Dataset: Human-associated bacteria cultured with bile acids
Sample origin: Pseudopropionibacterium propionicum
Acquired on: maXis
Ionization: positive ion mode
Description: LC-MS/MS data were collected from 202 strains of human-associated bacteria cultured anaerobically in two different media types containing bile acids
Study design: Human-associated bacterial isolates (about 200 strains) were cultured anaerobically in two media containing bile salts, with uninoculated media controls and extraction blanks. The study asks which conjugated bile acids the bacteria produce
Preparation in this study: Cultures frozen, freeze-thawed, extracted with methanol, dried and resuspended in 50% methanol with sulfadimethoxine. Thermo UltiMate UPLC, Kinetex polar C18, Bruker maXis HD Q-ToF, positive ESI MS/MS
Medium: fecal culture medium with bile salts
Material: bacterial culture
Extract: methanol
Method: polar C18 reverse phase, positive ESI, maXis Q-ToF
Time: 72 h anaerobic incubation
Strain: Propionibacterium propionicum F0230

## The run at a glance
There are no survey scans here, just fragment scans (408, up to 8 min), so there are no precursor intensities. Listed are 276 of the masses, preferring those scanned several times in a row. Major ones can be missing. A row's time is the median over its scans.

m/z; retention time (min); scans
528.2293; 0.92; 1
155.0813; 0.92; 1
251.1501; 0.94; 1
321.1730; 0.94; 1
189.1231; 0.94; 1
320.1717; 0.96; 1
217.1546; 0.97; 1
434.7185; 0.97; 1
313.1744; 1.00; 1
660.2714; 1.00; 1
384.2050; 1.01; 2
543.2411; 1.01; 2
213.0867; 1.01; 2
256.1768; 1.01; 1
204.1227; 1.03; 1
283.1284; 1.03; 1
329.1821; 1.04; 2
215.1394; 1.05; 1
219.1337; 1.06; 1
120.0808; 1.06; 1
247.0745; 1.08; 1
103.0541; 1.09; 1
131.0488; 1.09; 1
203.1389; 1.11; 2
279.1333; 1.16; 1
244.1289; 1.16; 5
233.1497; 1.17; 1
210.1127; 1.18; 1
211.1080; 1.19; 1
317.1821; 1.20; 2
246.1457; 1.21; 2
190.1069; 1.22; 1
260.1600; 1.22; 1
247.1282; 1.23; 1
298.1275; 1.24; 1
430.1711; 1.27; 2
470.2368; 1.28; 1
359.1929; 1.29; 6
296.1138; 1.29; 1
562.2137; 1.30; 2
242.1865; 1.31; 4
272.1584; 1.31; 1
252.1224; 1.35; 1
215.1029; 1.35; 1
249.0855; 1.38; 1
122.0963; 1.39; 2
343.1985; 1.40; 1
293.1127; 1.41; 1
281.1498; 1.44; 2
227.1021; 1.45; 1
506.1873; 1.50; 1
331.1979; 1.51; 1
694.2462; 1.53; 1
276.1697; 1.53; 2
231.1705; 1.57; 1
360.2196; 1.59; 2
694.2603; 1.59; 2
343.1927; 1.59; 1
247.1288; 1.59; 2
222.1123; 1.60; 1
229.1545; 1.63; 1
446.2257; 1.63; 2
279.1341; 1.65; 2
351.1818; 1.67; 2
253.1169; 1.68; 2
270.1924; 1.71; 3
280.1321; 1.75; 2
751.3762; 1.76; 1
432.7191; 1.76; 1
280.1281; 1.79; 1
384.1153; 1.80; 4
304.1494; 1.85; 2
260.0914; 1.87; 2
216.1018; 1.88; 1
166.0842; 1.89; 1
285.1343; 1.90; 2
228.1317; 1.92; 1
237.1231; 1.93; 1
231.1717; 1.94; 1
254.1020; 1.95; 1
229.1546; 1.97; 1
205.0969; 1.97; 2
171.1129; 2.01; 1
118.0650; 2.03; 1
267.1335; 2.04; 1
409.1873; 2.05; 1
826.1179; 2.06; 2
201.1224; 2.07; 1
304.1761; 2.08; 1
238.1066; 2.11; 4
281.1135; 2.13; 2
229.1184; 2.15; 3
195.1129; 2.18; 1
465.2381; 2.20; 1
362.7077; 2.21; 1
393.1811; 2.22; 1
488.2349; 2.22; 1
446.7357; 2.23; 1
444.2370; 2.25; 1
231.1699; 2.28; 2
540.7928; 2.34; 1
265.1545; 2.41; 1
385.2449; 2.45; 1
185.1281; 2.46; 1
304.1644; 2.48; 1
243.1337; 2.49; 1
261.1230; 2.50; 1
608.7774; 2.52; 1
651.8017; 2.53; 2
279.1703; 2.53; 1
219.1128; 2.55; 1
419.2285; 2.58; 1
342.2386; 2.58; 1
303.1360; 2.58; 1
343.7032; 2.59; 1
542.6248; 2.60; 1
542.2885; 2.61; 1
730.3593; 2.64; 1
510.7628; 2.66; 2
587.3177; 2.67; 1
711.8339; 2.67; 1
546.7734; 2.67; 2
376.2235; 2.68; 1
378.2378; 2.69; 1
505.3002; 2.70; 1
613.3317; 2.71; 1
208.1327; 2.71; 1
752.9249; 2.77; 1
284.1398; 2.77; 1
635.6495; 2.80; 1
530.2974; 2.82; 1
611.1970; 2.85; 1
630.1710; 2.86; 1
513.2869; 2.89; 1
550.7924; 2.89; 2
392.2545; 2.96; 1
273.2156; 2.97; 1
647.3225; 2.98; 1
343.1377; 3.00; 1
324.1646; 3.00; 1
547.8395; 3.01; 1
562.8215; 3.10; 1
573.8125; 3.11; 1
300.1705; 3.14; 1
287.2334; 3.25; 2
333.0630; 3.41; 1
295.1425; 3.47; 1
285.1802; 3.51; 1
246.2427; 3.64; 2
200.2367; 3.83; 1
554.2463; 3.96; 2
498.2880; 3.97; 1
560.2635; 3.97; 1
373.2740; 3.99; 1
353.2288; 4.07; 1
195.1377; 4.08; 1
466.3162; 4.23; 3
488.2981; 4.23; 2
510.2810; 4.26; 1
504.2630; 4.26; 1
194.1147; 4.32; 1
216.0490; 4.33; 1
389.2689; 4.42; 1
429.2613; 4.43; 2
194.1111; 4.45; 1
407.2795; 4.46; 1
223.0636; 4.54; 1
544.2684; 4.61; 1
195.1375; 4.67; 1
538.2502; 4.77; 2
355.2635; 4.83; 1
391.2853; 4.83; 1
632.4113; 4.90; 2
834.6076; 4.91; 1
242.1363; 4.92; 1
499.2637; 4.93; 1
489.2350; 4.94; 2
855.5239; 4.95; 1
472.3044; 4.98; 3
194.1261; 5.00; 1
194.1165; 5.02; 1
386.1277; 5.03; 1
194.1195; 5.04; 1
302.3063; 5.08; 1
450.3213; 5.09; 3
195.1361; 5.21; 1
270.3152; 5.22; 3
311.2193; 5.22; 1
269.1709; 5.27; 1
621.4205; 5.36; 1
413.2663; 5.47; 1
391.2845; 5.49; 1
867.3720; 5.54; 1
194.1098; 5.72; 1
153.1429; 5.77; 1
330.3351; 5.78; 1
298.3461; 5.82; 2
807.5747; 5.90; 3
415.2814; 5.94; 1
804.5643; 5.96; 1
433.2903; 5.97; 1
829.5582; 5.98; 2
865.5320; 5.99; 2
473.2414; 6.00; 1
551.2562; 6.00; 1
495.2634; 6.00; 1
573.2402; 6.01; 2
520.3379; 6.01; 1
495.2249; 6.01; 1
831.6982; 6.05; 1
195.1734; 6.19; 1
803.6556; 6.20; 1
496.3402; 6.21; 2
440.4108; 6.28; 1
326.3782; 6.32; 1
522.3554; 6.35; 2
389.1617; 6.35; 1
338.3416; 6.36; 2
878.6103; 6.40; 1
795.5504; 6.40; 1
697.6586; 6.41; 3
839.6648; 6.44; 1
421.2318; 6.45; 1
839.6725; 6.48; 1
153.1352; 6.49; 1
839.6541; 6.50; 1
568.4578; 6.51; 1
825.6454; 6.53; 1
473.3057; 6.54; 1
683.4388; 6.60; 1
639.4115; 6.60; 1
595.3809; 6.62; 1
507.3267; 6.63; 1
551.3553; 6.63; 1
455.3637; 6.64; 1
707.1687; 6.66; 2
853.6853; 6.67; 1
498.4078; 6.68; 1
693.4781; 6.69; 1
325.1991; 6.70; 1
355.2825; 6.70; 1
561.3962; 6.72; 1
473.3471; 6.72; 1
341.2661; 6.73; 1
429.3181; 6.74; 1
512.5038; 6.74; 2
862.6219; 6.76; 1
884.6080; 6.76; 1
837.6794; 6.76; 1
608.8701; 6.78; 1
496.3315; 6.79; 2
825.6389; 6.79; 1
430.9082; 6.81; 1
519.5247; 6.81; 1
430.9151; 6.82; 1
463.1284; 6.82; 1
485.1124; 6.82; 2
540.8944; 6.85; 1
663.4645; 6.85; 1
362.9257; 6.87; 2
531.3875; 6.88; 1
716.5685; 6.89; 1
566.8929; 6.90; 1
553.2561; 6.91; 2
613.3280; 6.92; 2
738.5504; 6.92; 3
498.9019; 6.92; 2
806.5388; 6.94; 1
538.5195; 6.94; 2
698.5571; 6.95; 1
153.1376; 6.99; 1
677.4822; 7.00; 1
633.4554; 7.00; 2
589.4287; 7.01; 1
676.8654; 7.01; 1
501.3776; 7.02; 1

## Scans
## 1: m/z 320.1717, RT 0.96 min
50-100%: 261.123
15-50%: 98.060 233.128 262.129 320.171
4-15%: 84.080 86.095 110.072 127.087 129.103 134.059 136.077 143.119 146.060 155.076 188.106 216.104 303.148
[M+H]+ of C15H21N5O3; a weak lead is N=C(N)NCCCC1NC(=O)C(Cc2ccc(O)cc2)NC1=O or something close to it.
Fragment ions: 320.171 = C15H22N5O3+ precursor; 261.123 = C14H17N2O3+ loss of CH5N3; 233.128 = C13H17N2O2+ loss of C2H5N3O; 188.106 = C12H14NO+; 146.060 = C9H8NO+; 143.119 = C7H15N2O+; 129.103 = C6H13N2O+; 127.087 = C6H11N2O+; 98.060 = C5H8NO+; 86.095 = C5H12N+; 84.080 = C5H10N+

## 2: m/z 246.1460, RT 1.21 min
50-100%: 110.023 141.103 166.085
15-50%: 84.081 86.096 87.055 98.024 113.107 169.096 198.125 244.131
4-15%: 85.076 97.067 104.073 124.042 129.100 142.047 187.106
[M+H]+ of C10H19N3O4; a weak lead is Asn-Leu, CC(C)CC(NC(=O)C(N)CC(N)=O)C(=O)O or something close to it.
Ranked candidates for C10H19N3O4 [M+H]+: Asn-Leu, CC(C)CC(NC(=O)C(N)CC(N)=O)C(=O)O: 0.41; Asparaginyl-Isoleucine, CCC(C)C(NC(=O)C(N)CC(N)=O)C(=O)O: 0.03; other: 0.56
Fragment ions: 166.085 = C9H12NO2+; 141.103 = C7H13N2O+; 113.107 = C6H13N2+; 110.023 = C5H4NO2+; 98.024 = C4H4NO2+; 87.055 = C3H7N2O+; 86.096 = C5H12N+; 85.076 = C4H9N2+; 84.081 = C5H10N+

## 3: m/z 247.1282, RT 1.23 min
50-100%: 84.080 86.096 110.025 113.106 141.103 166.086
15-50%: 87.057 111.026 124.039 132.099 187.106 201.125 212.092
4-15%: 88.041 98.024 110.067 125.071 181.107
[M+H]+ of C10H18N2O5; a weak lead is aspartylleucine, CC(C)CC(NC(=O)C(N)CC(=O)O)C(=O)O or something close to it. Likely class: Carboxylic acids and derivatives.
Fragment ions: 212.092 = C10H14NO4+ loss of H2O + NH3; 181.107 = C7H17O5+ loss of C3H2N2; 166.086 = C9H12NO2+; 141.103 = C7H13N2O+; 125.071 = C6H9N2O+; 124.039 = C6H6NO2+; 113.106 = C6H13N2+; 98.024 = C4H4NO2+; 86.096 = C5H12N+; 84.080 = C5H10N+

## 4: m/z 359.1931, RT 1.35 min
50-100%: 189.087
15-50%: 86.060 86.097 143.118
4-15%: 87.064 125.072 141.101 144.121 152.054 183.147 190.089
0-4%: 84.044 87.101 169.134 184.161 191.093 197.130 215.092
Likely formula C15H26N4O6 ([M+H]+, ion C15H27N4O6+). Likely class: Carboxylic acids and derivatives.
Ranked candidates for C15H26N4O6 [M+H]+: CC(C)CC(NC(=O)CN)C(=O)N1CC(O)CC1C(=O)NCC(=O)O (in silico): 0.10; CCC(C)C(NC(=O)CN)C(=O)N1CC(O)CC1C(=O)NCC(=O)O (in silico): 0.04; other: 0.86
Fragment ions: 189.087 = C7H13N2O4+; 143.118 = C7H15N2O+; 141.101 = C7H13N2O+; 86.097 = C5H12N+; 86.060 = C4H8NO+

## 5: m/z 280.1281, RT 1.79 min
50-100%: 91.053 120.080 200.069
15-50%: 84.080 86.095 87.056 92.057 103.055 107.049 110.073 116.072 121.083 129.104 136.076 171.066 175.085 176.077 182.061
[M+H]+ of C13H17N3O4; a weak lead is asparaginyl-phenylalanine, NC(=O)CC(N)C(=O)NC(Cc1ccccc1)C(=O)O or something close to it.
Ranked candidates for C13H17N3O4 [M+H]+: asparaginyl-phenylalanine, NC(=O)CC(N)C(=O)NC(Cc1ccccc1)C(=O)O: 0.23; other: 0.77
Fragment ions: 200.069 = C12H10NO2+; 175.085 = C10H11N2O+; 136.076 = C8H10NO+; 120.080 = C8H10N+; 107.049 = C7H7O+; 87.056 = C3H7N2O+

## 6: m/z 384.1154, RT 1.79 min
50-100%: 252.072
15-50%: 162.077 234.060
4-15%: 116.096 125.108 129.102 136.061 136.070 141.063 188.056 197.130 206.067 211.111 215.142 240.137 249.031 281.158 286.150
[M+H]+ of C14H17N5O8; probably S-N6-succinyladenosine, O=C(O)CC(Nc1ncnc2c1ncn2C1OC(CO)C(O)C1O)C(=O)O or a near isomer.
Ranked candidates for C14H17N5O8 [M+H]+: S-N6-succinyladenosine, O=C(O)CC(Nc1ncnc2c1ncn2C1OC(CO)C(O)C1O)C(=O)O: 0.45; other: 0.55
Fragment ions: 252.072 = C9H10N5O4+; 234.060 = C8H12NO7+; 162.077 = C7H8N5+; 129.102 = C6H13N2O+; 125.108 = C7H13N2+

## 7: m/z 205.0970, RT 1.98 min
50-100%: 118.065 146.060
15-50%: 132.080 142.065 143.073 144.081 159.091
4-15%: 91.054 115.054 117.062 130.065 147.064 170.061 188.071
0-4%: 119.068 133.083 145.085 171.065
[M+H]+, C11H12N2O2, NC(Cc1c[nH]c2ccccc12)C(=O)O, Tryptophan [level 2].
Fragment ions: 188.071 = C11H10NO2+ loss of NH3; 170.061 = C11H8NO+ loss of H2O + NH3; 159.091 = C10H11N2+ tryptophan immonium; 146.060 = C9H8NO+ loss of C2H5NO; 144.081 = C10H10N+ loss of CH3NO2; 143.073 = C10H9N+•; 142.065 = C10H8N+ loss of CH5NO2; 132.080 = C9H10N+ loss of C2H3NO2; 130.065 = C9H8N+ indolylmethyl (quinolinium); 118.065 = C8H8N+ loss of C3H5NO2; 115.054 = C9H7+ loss of C2H6N2O2; 91.054 = C7H7+

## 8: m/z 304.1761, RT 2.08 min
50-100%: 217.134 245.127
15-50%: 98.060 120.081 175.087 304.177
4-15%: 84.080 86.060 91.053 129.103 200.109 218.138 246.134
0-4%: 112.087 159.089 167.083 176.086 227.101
[M+H]+ of C15H21N5O2; probably N=C(N)NCCCC1NC(=O)C(Cc2ccccc2)NC1=O or a near isomer. Likely class: Carboxylic acids and derivatives.
Fragment ions: 304.177 = C15H22N5O2+ precursor; 245.127 = C14H17N2O2+ loss of CH5N3; 217.134 = C13H17N2O+ loss of C2H5N3O; 175.087 = C10H11N2O+; 120.081 = C8H10N+; 98.060 = C5H8NO+; 86.060 = C4H8NO+; 84.080 = C5H10N+

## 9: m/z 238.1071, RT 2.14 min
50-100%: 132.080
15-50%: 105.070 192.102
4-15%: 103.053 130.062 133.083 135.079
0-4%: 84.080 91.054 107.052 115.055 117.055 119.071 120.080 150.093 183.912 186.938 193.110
[M+H]+ of C12H15NO4; a weak lead is 2-[(2-methoxyacetyl)amino]-3-phenylpropanoic acid, COCC(=O)NC(Cc1ccccc1)C(=O)O or something close to it.
Ranked candidates for C12H15NO4 [M+H]+: 2-[(2-methoxyacetyl)amino]-3-phenylpropanoic acid, COCC(=O)NC(Cc1ccccc1)C(=O)O: 0.34; N-lactoyl-phenylalanine, CC(O)C(=O)NC(Cc1ccccc1)C(=O)O: 0.05; other: 0.61
Fragment ions: 192.102 = C11H14NO2+ loss of CH2O2; 135.079 = C9H11O+; 132.080 = C9H10N+; 105.070 = C8H9+; 103.053 = C8H7+

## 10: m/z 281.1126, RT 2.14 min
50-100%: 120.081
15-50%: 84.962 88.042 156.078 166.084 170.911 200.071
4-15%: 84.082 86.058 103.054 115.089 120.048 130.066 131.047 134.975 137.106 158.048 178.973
[M+H]+ of C13H16N2O5; a weak lead is Asp-Phe, NC(CC(=O)O)C(=O)NC(Cc1ccccc1)C(=O)O or something close to it.

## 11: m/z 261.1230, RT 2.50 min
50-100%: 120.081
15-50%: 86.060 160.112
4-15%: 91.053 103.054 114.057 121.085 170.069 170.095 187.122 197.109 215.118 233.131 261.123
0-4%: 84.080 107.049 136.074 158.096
C14H16N2O3, [M+H]+: cyclo(-L-Phe-D-6-Hyp) or an isomer (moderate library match). O=C1C(Cc2ccccc2)NC(=O)C2(O)CCCN12 The isomer cyclo(Phe-4-Hyp) (O=C1NC(Cc2ccccc2)C(=O)N2CC(O)CC12) fits about as well.
Fragment ions: 261.123 = C14H17N2O3+ precursor; 215.118 = C13H15N2O+ loss of CH2O2; 187.122 = C12H15N2+ loss of C2H2O3; 160.112 = C11H14N+; 120.081 = C8H10N+; 103.054 = C8H7+; 86.060 = C4H8NO+

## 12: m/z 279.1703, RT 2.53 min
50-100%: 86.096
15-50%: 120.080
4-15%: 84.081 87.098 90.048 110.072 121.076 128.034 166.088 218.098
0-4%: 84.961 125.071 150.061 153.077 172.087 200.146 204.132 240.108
[M+H]+ of C15H22N2O3; a weak lead is H-Ile-Phe, CCC(C)C(N)C(=O)NC(Cc1ccccc1)C(=O)O or something close to it. Likely class: Carboxylic acids and derivatives.
Fragment ions: 128.034 = C5H6NO3+; 121.076 = C7H9N2+; 120.080 = C8H10N+; 86.096 = C5H12N+; 84.081 = C5H10N+

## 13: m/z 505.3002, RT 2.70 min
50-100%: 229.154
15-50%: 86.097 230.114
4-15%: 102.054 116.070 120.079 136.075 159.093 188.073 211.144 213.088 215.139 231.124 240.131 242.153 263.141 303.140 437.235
[M+H]+ of C26H40N4O6; a weak lead is CCC(C)C(NC(=O)C1CCCN1C(=O)C(NC(=O)C(N)Cc1ccc(O)cc1)C(C)CC)C(=O)O or something close to it. This scan alone may not settle the call.
Ranked candidates for C26H40N4O6 [M+H]+: CCC(C)C(NC(=O)C1CCCN1C(=O)C(NC(=O)C(N)Cc1ccc(O)cc1)C(C)CC)C(=O)O: 0.31; CCC(C)C(NC(=O)C1CCCN1C(=O)C(CC(C)C)NC(=O)C(N)Cc1ccc(O)cc1)C(=O)O (in silico): 0.03; other: 0.66
Fragment ions: 242.153 = C16H20NO+; 230.114 = C9H16N3O4+; 229.154 = C11H21N2O3+; 215.139 = C10H19N2O3+; 213.088 = C9H13N2O4+; 211.144 = C11H19N2O2+; 136.075 = C8H10NO+; 116.070 = C5H10NO2+; 102.054 = C4H8NO2+; 86.097 = C5H12N+

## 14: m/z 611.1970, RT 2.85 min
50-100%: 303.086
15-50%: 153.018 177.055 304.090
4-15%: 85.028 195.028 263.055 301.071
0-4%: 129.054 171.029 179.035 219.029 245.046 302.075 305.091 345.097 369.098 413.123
[M+H]+ of C28H34O15; a weak lead is Hesperidin, COc1ccc(C2CC(=O)c3c(O)cc(OC4OC(COC5OC(C)C(O)C(O)C5O)C(O)C(O)C4O)cc3O2)cc1O or something close to it.
Fragment ions: 303.086 = C16H15O6+; 301.071 = C16H13O6+; 263.055 = C13H11O6+; 195.028 = C9H7O5+; 177.055 = C10H9O3+; 153.018 = C7H5O4+; 85.028 = C4H5O2+

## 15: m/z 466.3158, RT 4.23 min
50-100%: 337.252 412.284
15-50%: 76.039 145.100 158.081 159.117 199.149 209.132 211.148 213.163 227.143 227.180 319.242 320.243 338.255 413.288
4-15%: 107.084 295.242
glycocholic acid, C26H43NO6, [M+H]+, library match (level 2). SMILES CC(CCC(=O)NCC(=O)O)C1CCC2C3C(O)CC4CC(O)CCC4(C)C3CC(O)C12C.
Fragment ions: 412.284 = C26H38NO3+ loss of 3 H2O; 337.252 = C24H33O+; 319.242 = C24H31+; 227.180 = C17H23+; 227.143 = C16H19O+; 213.163 = C16H21+; 211.148 = C16H19+; 209.132 = C16H17+; 199.149 = C15H19+; 159.117 = C12H15+; 158.081 = C7H12NO3+; 145.100 = C11H13+; 76.039 = C2H6NO2+

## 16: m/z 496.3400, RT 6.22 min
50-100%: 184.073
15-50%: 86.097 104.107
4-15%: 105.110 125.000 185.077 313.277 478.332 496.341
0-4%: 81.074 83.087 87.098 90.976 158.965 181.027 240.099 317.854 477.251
Level 3: LPC 16:0 | C24H50NO7P | [M+H]+.
Fragment ions: 496.341 = C24H51NO7P+ precursor; 313.277 = C22H35N+•; 184.073 = C5H15NO4P+; 125.000 = C2H6O4P+; 104.107 = C5H14NO+

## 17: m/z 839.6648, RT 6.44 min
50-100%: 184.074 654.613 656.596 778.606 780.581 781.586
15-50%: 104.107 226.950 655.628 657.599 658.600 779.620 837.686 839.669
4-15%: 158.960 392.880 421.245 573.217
Tentatively the lipid PC O-40:5 (C48H88NO7P, [M+NH4]+). This scan alone may not settle the call.
Fragment ions: 839.669 = C48H92N2O7P+ precursor; 781.586 = C44H82N2O7P+ loss of C4H10; 779.620 = C46H86NO6P+•; 778.606 = C46H85NO6P+ loss of C2H7NO; 656.596 = C43H78NO3+; 421.245 = C19H38N2O6P+; 184.074 = C5H15NO4P+; 158.960 = C3N2O4P+; 104.107 = C5H14NO+

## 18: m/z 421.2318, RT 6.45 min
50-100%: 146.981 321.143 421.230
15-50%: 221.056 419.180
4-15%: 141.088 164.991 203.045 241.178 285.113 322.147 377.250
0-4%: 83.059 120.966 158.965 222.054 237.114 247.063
Tentatively Tri(butoxyethyl)phosphate, CCCCOCCOP(=O)(OCCOCCCC)OCCOCCCC (C18H39O7P, [M+Na]+). This scan alone may not settle the call.
Ranked candidates for C18H39O7P [M+Na]+: Tri(butoxyethyl)phosphate, CCCCOCCOP(=O)(OCCOCCCC)OCCOCCCC: 0.59; other: 0.41
Fragment ions: 421.230 = C18H39NaO7P+ precursor; 321.143 = C12H27NaO6P+; 241.178 = C12H26NaO3+; 203.045 = C6H13NaO4P+; 146.981 = C2H5NaO4P+; 141.088 = C6H14NaO2+

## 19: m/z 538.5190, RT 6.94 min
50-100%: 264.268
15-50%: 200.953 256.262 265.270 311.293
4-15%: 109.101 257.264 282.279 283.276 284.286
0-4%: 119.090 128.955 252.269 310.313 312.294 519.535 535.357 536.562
The fragments point to ceramide: Cer 18:1;O2/16:0, C34H67NO3, [M+H]+.
Fragment ions: 311.293 = C20H39O2+; 282.279 = C18H36NO+; 264.268 = C18H34N+; 256.262 = C16H34NO+; 109.101 = C8H13+

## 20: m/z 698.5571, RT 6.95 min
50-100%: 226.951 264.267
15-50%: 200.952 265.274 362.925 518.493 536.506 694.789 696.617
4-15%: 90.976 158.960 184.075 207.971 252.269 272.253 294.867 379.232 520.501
Level 3: HexCer 18:1;O2/16:1 | C40H75NO8 | [M+H]+. Double-bond positions are not determined.
Fragment ions: 536.506 = C34H66NO3+; 518.493 = C34H64NO2+; 379.232 = C18H35O8+; 264.267 = C18H34N+; 252.269 = C17H34N+

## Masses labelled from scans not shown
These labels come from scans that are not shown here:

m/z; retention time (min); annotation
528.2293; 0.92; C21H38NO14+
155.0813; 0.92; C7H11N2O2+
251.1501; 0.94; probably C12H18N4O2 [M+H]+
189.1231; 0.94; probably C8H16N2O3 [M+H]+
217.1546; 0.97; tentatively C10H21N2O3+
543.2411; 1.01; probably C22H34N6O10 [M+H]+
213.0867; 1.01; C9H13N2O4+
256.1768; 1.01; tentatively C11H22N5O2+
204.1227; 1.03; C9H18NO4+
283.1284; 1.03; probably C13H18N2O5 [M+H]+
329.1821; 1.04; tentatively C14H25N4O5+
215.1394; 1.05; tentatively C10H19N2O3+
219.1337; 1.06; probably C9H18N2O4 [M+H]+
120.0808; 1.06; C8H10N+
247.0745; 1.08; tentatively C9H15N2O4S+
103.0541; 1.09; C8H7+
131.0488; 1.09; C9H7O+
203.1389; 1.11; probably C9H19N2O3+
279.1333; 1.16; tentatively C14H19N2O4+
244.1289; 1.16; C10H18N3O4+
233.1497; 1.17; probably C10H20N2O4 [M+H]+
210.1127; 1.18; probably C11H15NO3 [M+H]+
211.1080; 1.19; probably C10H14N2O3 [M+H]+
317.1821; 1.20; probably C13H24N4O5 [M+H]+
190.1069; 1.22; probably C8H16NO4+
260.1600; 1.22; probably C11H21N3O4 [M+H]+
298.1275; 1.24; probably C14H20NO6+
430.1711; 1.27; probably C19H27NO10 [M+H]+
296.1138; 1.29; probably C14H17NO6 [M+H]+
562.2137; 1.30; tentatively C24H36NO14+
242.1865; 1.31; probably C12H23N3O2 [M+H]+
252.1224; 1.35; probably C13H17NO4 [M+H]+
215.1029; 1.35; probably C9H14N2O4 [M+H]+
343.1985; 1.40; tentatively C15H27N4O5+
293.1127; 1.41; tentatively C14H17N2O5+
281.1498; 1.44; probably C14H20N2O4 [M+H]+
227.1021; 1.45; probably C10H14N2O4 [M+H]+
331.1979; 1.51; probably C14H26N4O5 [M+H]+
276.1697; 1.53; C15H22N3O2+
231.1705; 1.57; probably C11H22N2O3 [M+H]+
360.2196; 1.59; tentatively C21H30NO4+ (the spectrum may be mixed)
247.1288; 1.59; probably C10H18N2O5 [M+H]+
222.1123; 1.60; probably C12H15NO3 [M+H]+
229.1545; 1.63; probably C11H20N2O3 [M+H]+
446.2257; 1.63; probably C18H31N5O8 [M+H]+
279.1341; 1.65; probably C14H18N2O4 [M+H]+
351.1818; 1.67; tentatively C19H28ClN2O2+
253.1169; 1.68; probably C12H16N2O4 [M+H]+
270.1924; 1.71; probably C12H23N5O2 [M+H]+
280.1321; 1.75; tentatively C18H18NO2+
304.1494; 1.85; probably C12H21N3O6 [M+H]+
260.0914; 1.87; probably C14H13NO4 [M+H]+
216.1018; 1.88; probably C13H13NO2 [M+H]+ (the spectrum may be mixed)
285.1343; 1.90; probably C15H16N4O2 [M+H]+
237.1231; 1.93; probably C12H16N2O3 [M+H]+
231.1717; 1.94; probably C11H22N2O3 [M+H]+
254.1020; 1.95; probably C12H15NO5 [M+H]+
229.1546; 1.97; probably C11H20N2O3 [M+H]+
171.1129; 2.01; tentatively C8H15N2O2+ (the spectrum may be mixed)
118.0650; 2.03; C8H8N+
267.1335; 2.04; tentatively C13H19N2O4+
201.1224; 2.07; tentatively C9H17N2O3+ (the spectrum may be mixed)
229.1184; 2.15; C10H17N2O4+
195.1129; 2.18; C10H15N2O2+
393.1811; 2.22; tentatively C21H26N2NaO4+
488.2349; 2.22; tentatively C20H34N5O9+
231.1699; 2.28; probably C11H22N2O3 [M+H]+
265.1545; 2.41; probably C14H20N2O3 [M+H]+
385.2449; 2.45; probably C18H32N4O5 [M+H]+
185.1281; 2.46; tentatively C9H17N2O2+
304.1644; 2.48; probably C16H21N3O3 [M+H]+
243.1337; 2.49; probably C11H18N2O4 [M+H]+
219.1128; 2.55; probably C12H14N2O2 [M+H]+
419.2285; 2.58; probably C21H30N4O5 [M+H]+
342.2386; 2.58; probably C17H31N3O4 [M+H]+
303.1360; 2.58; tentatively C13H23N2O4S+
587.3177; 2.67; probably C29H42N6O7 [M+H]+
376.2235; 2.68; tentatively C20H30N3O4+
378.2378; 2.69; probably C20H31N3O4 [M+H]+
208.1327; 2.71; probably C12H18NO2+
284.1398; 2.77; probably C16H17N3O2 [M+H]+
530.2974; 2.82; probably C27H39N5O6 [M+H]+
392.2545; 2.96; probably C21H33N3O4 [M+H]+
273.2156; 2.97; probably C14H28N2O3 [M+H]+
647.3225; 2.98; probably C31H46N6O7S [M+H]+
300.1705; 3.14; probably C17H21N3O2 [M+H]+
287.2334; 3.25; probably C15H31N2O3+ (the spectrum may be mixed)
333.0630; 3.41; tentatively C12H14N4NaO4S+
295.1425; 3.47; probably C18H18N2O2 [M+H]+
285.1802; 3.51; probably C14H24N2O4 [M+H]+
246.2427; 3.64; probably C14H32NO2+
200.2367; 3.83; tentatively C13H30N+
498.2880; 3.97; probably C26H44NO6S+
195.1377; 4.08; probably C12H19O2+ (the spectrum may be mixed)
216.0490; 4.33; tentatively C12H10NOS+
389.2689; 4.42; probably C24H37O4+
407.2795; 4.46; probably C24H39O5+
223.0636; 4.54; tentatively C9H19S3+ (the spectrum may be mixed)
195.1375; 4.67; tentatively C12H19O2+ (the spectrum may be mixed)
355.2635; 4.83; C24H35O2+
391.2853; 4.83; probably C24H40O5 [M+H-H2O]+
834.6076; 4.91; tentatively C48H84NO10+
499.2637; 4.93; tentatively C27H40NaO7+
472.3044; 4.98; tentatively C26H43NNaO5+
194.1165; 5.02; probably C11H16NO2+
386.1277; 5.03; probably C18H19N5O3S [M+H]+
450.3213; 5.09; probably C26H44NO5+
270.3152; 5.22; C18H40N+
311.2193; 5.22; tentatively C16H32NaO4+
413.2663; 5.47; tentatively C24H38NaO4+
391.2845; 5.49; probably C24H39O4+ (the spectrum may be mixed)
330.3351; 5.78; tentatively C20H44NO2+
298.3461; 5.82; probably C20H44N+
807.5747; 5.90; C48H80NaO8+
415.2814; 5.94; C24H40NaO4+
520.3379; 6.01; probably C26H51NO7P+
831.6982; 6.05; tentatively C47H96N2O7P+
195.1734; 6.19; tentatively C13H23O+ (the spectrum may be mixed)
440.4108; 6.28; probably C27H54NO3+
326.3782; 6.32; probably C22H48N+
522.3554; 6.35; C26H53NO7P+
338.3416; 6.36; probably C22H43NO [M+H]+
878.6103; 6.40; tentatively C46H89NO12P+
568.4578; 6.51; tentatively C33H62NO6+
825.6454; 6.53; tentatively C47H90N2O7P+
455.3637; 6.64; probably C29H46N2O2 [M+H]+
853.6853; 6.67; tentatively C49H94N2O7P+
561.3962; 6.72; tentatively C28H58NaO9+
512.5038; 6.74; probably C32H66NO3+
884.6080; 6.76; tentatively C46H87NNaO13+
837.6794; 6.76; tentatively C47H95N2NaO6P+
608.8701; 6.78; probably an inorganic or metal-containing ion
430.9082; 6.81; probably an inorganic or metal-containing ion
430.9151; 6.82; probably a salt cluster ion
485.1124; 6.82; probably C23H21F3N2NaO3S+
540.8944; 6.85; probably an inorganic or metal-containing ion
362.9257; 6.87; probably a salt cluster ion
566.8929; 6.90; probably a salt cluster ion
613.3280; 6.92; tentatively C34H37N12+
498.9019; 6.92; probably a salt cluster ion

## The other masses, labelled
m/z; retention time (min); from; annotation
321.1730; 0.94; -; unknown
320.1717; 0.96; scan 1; tentatively N=C(N)NCCCC1NC(=O)C(Cc2ccc(O)cc2)NC1=O or an isomer, C15H21N5O3 [M+H]+
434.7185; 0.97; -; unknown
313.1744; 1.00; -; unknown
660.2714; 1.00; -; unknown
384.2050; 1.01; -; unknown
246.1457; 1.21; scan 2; tentatively Asn-Leu or an isomer, C10H19N3O4 [M+H]+
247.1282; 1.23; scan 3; tentatively aspartylleucine or an isomer, C10H18N2O5 [M+H]+
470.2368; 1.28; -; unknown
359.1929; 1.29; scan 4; probably C15H26N4O6 [M+H]+
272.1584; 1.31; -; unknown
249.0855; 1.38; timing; probably [M+Na]+ of the molecule that gives 227.1021 (C10H14N2O4)
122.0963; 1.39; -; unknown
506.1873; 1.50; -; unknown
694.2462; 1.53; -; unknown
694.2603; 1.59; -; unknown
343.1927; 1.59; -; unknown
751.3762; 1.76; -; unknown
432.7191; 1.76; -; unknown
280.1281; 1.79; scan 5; tentatively asparaginyl-phenylalanine or an isomer, C13H17N3O4 [M+H]+
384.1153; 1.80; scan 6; likely S-N6-succinyladenosine or an isomer, C14H17N5O8 [M+H]+
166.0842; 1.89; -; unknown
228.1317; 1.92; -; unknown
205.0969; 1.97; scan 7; putatively Tryptophan, C11H12N2O2 [M+H]+
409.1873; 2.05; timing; probably [2M+H]+ of the molecule that gives 205.0969 (putatively Tryptophan)
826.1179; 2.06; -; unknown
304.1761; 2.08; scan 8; likely N=C(N)NCCCC1NC(=O)C(Cc2ccccc2)NC1=O or an isomer, C15H21N5O2 [M+H]+
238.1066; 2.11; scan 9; tentatively 2-[(2-methoxyacetyl)amino]-3-phenylpropanoic acid or an isomer, C12H15NO4 [M+H]+
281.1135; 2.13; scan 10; tentatively Asp-Phe or an isomer, C13H16N2O5 [M+H]+
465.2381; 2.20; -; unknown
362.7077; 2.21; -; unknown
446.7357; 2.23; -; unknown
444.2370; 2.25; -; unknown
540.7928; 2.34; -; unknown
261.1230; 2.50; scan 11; tentatively cyclo(-L-Phe-D-6-Hyp) or an isomer, C14H16N2O3 [M+H]+
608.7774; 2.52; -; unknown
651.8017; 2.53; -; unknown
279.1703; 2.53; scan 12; tentatively H-Ile-Phe or an isomer, C15H22N2O3 [M+H]+
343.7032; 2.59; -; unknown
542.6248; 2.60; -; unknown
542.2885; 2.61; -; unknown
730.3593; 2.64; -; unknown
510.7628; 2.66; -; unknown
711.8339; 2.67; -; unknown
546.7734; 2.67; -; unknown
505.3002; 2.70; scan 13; tentatively CCC(C)C(NC(=O)C1CCCN1C(=O)C(NC(=O)C(N)Cc1ccc(O)cc1)C(C)CC)C(=O)O or an isomer, C26H40N4O6 [M+H]+
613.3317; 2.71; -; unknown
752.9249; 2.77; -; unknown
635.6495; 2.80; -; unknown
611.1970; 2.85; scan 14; tentatively Hesperidin or an isomer, C28H34O15 [M+H]+
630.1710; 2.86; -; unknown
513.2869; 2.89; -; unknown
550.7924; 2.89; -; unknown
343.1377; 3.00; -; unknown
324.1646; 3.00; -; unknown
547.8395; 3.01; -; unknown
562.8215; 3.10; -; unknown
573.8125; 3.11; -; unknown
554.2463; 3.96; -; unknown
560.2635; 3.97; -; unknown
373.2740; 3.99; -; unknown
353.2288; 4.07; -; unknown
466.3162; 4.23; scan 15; putatively glycocholic acid, C26H43NO6 [M+H]+
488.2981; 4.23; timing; probably [M+Na]+ of the molecule that gives 466.3162 (putatively glycocholic acid)
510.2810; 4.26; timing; probably [M+2Na-H]+ of the molecule that gives 466.3162 (putatively glycocholic acid)
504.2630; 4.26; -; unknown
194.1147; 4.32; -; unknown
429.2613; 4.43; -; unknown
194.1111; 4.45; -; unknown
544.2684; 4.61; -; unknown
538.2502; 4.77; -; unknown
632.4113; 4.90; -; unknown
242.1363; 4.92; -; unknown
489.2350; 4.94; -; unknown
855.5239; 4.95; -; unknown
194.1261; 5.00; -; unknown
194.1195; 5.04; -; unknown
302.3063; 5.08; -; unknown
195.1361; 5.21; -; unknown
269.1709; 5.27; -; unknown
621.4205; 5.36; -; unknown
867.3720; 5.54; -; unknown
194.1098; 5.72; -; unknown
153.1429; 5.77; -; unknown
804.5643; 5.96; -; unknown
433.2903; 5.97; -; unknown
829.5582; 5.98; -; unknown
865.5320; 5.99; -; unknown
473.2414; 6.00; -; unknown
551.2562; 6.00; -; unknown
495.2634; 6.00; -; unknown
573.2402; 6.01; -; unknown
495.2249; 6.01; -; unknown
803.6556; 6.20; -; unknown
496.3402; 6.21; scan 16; LPC 16:0, C24H50NO7P [M+H]+
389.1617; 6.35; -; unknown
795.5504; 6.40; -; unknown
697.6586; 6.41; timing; probably [2M+Na]+ of the molecule that gives 338.3416 (C22H43NO)
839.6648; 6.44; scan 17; tentatively PC O-40:5, C48H88NO7P [M+NH4]+
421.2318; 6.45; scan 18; tentatively Tri(butoxyethyl)phosphate, C18H39O7P [M+Na]+, usually a lab contaminant
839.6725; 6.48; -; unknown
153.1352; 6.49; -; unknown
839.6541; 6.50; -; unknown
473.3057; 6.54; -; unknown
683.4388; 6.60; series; probably an ethoxylated polymer, in a series 44.026 Da apart in neutral mass
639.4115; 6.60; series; probably an ethoxylated polymer, in a series 44.026 Da apart in neutral mass
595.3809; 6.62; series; probably an ethoxylated polymer, in a series 44.026 Da apart in neutral mass
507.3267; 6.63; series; probably an ethoxylated polymer, in a series 44.026 Da apart in neutral mass
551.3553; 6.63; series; probably an ethoxylated polymer, in a series 44.026 Da apart in neutral mass
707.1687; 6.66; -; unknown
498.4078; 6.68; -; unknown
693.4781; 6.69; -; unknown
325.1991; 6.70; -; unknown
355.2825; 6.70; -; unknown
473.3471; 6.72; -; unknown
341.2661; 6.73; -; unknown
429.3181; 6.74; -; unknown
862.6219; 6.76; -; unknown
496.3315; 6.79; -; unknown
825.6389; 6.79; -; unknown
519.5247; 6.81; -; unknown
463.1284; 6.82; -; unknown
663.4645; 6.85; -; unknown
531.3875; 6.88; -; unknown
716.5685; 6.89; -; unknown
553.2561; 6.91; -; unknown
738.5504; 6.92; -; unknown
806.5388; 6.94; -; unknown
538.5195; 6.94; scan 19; Cer 18:1;O2/16:0, C34H67NO3 [M+H]+
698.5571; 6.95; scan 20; HexCer 18:1;O2/16:1, C40H75NO8 [M+H]+
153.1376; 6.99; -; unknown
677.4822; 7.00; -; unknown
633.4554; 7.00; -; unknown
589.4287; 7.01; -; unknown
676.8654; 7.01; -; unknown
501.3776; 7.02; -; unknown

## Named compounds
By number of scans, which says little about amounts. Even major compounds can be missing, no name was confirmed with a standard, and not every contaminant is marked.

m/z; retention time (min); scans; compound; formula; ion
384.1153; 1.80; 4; likely S-N6-succinyladenosine or an isomer; C14H17N5O8; [M+H]+
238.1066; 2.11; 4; tentatively 2-[(2-methoxyacetyl)amino]-3-phenylpropanoic acid or an isomer; C12H15NO4; [M+H]+
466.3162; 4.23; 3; putatively glycocholic acid; C26H43NO6; [M+H]+
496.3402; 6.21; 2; LPC 16:0; C24H50NO7P; [M+H]+
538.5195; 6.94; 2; Cer 18:1;O2/16:0; C34H67NO3; [M+H]+
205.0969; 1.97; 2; putatively Tryptophan; C11H12N2O2; [M+H]+
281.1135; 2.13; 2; tentatively Asp-Phe or an isomer; C13H16N2O5; [M+H]+
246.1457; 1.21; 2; tentatively Asn-Leu or an isomer; C10H19N3O4; [M+H]+
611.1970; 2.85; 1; tentatively Hesperidin or an isomer; C28H34O15; [M+H]+
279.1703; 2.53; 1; tentatively H-Ile-Phe or an isomer; C15H22N2O3; [M+H]+
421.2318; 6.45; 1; tentatively Tri(butoxyethyl)phosphate, usually a lab contaminant; C18H39O7P; [M+Na]+
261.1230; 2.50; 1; tentatively cyclo(-L-Phe-D-6-Hyp) or an isomer; C14H16N2O3; [M+H]+
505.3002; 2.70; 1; tentatively CCC(C)C(NC(=O)C1CCCN1C(=O)C(NC(=O)C(N)Cc1ccc(O)cc1)C(C)CC)C(=O)O or an isomer; C26H40N4O6; [M+H]+
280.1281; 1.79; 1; tentatively asparaginyl-phenylalanine or an isomer; C13H17N3O4; [M+H]+
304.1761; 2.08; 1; likely N=C(N)NCCCC1NC(=O)C(Cc2ccccc2)NC1=O or an isomer; C15H21N5O2; [M+H]+
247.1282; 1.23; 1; tentatively aspartylleucine or an isomer; C10H18N2O5; [M+H]+
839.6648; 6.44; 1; tentatively PC O-40:5; C48H88NO7P; [M+NH4]+
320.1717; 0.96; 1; tentatively N=C(N)NCCCC1NC(=O)C(Cc2ccc(O)cc2)NC1=O or an isomer; C15H21N5O3; [M+H]+
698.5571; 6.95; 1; HexCer 18:1;O2/16:1; C40H75NO8; [M+H]+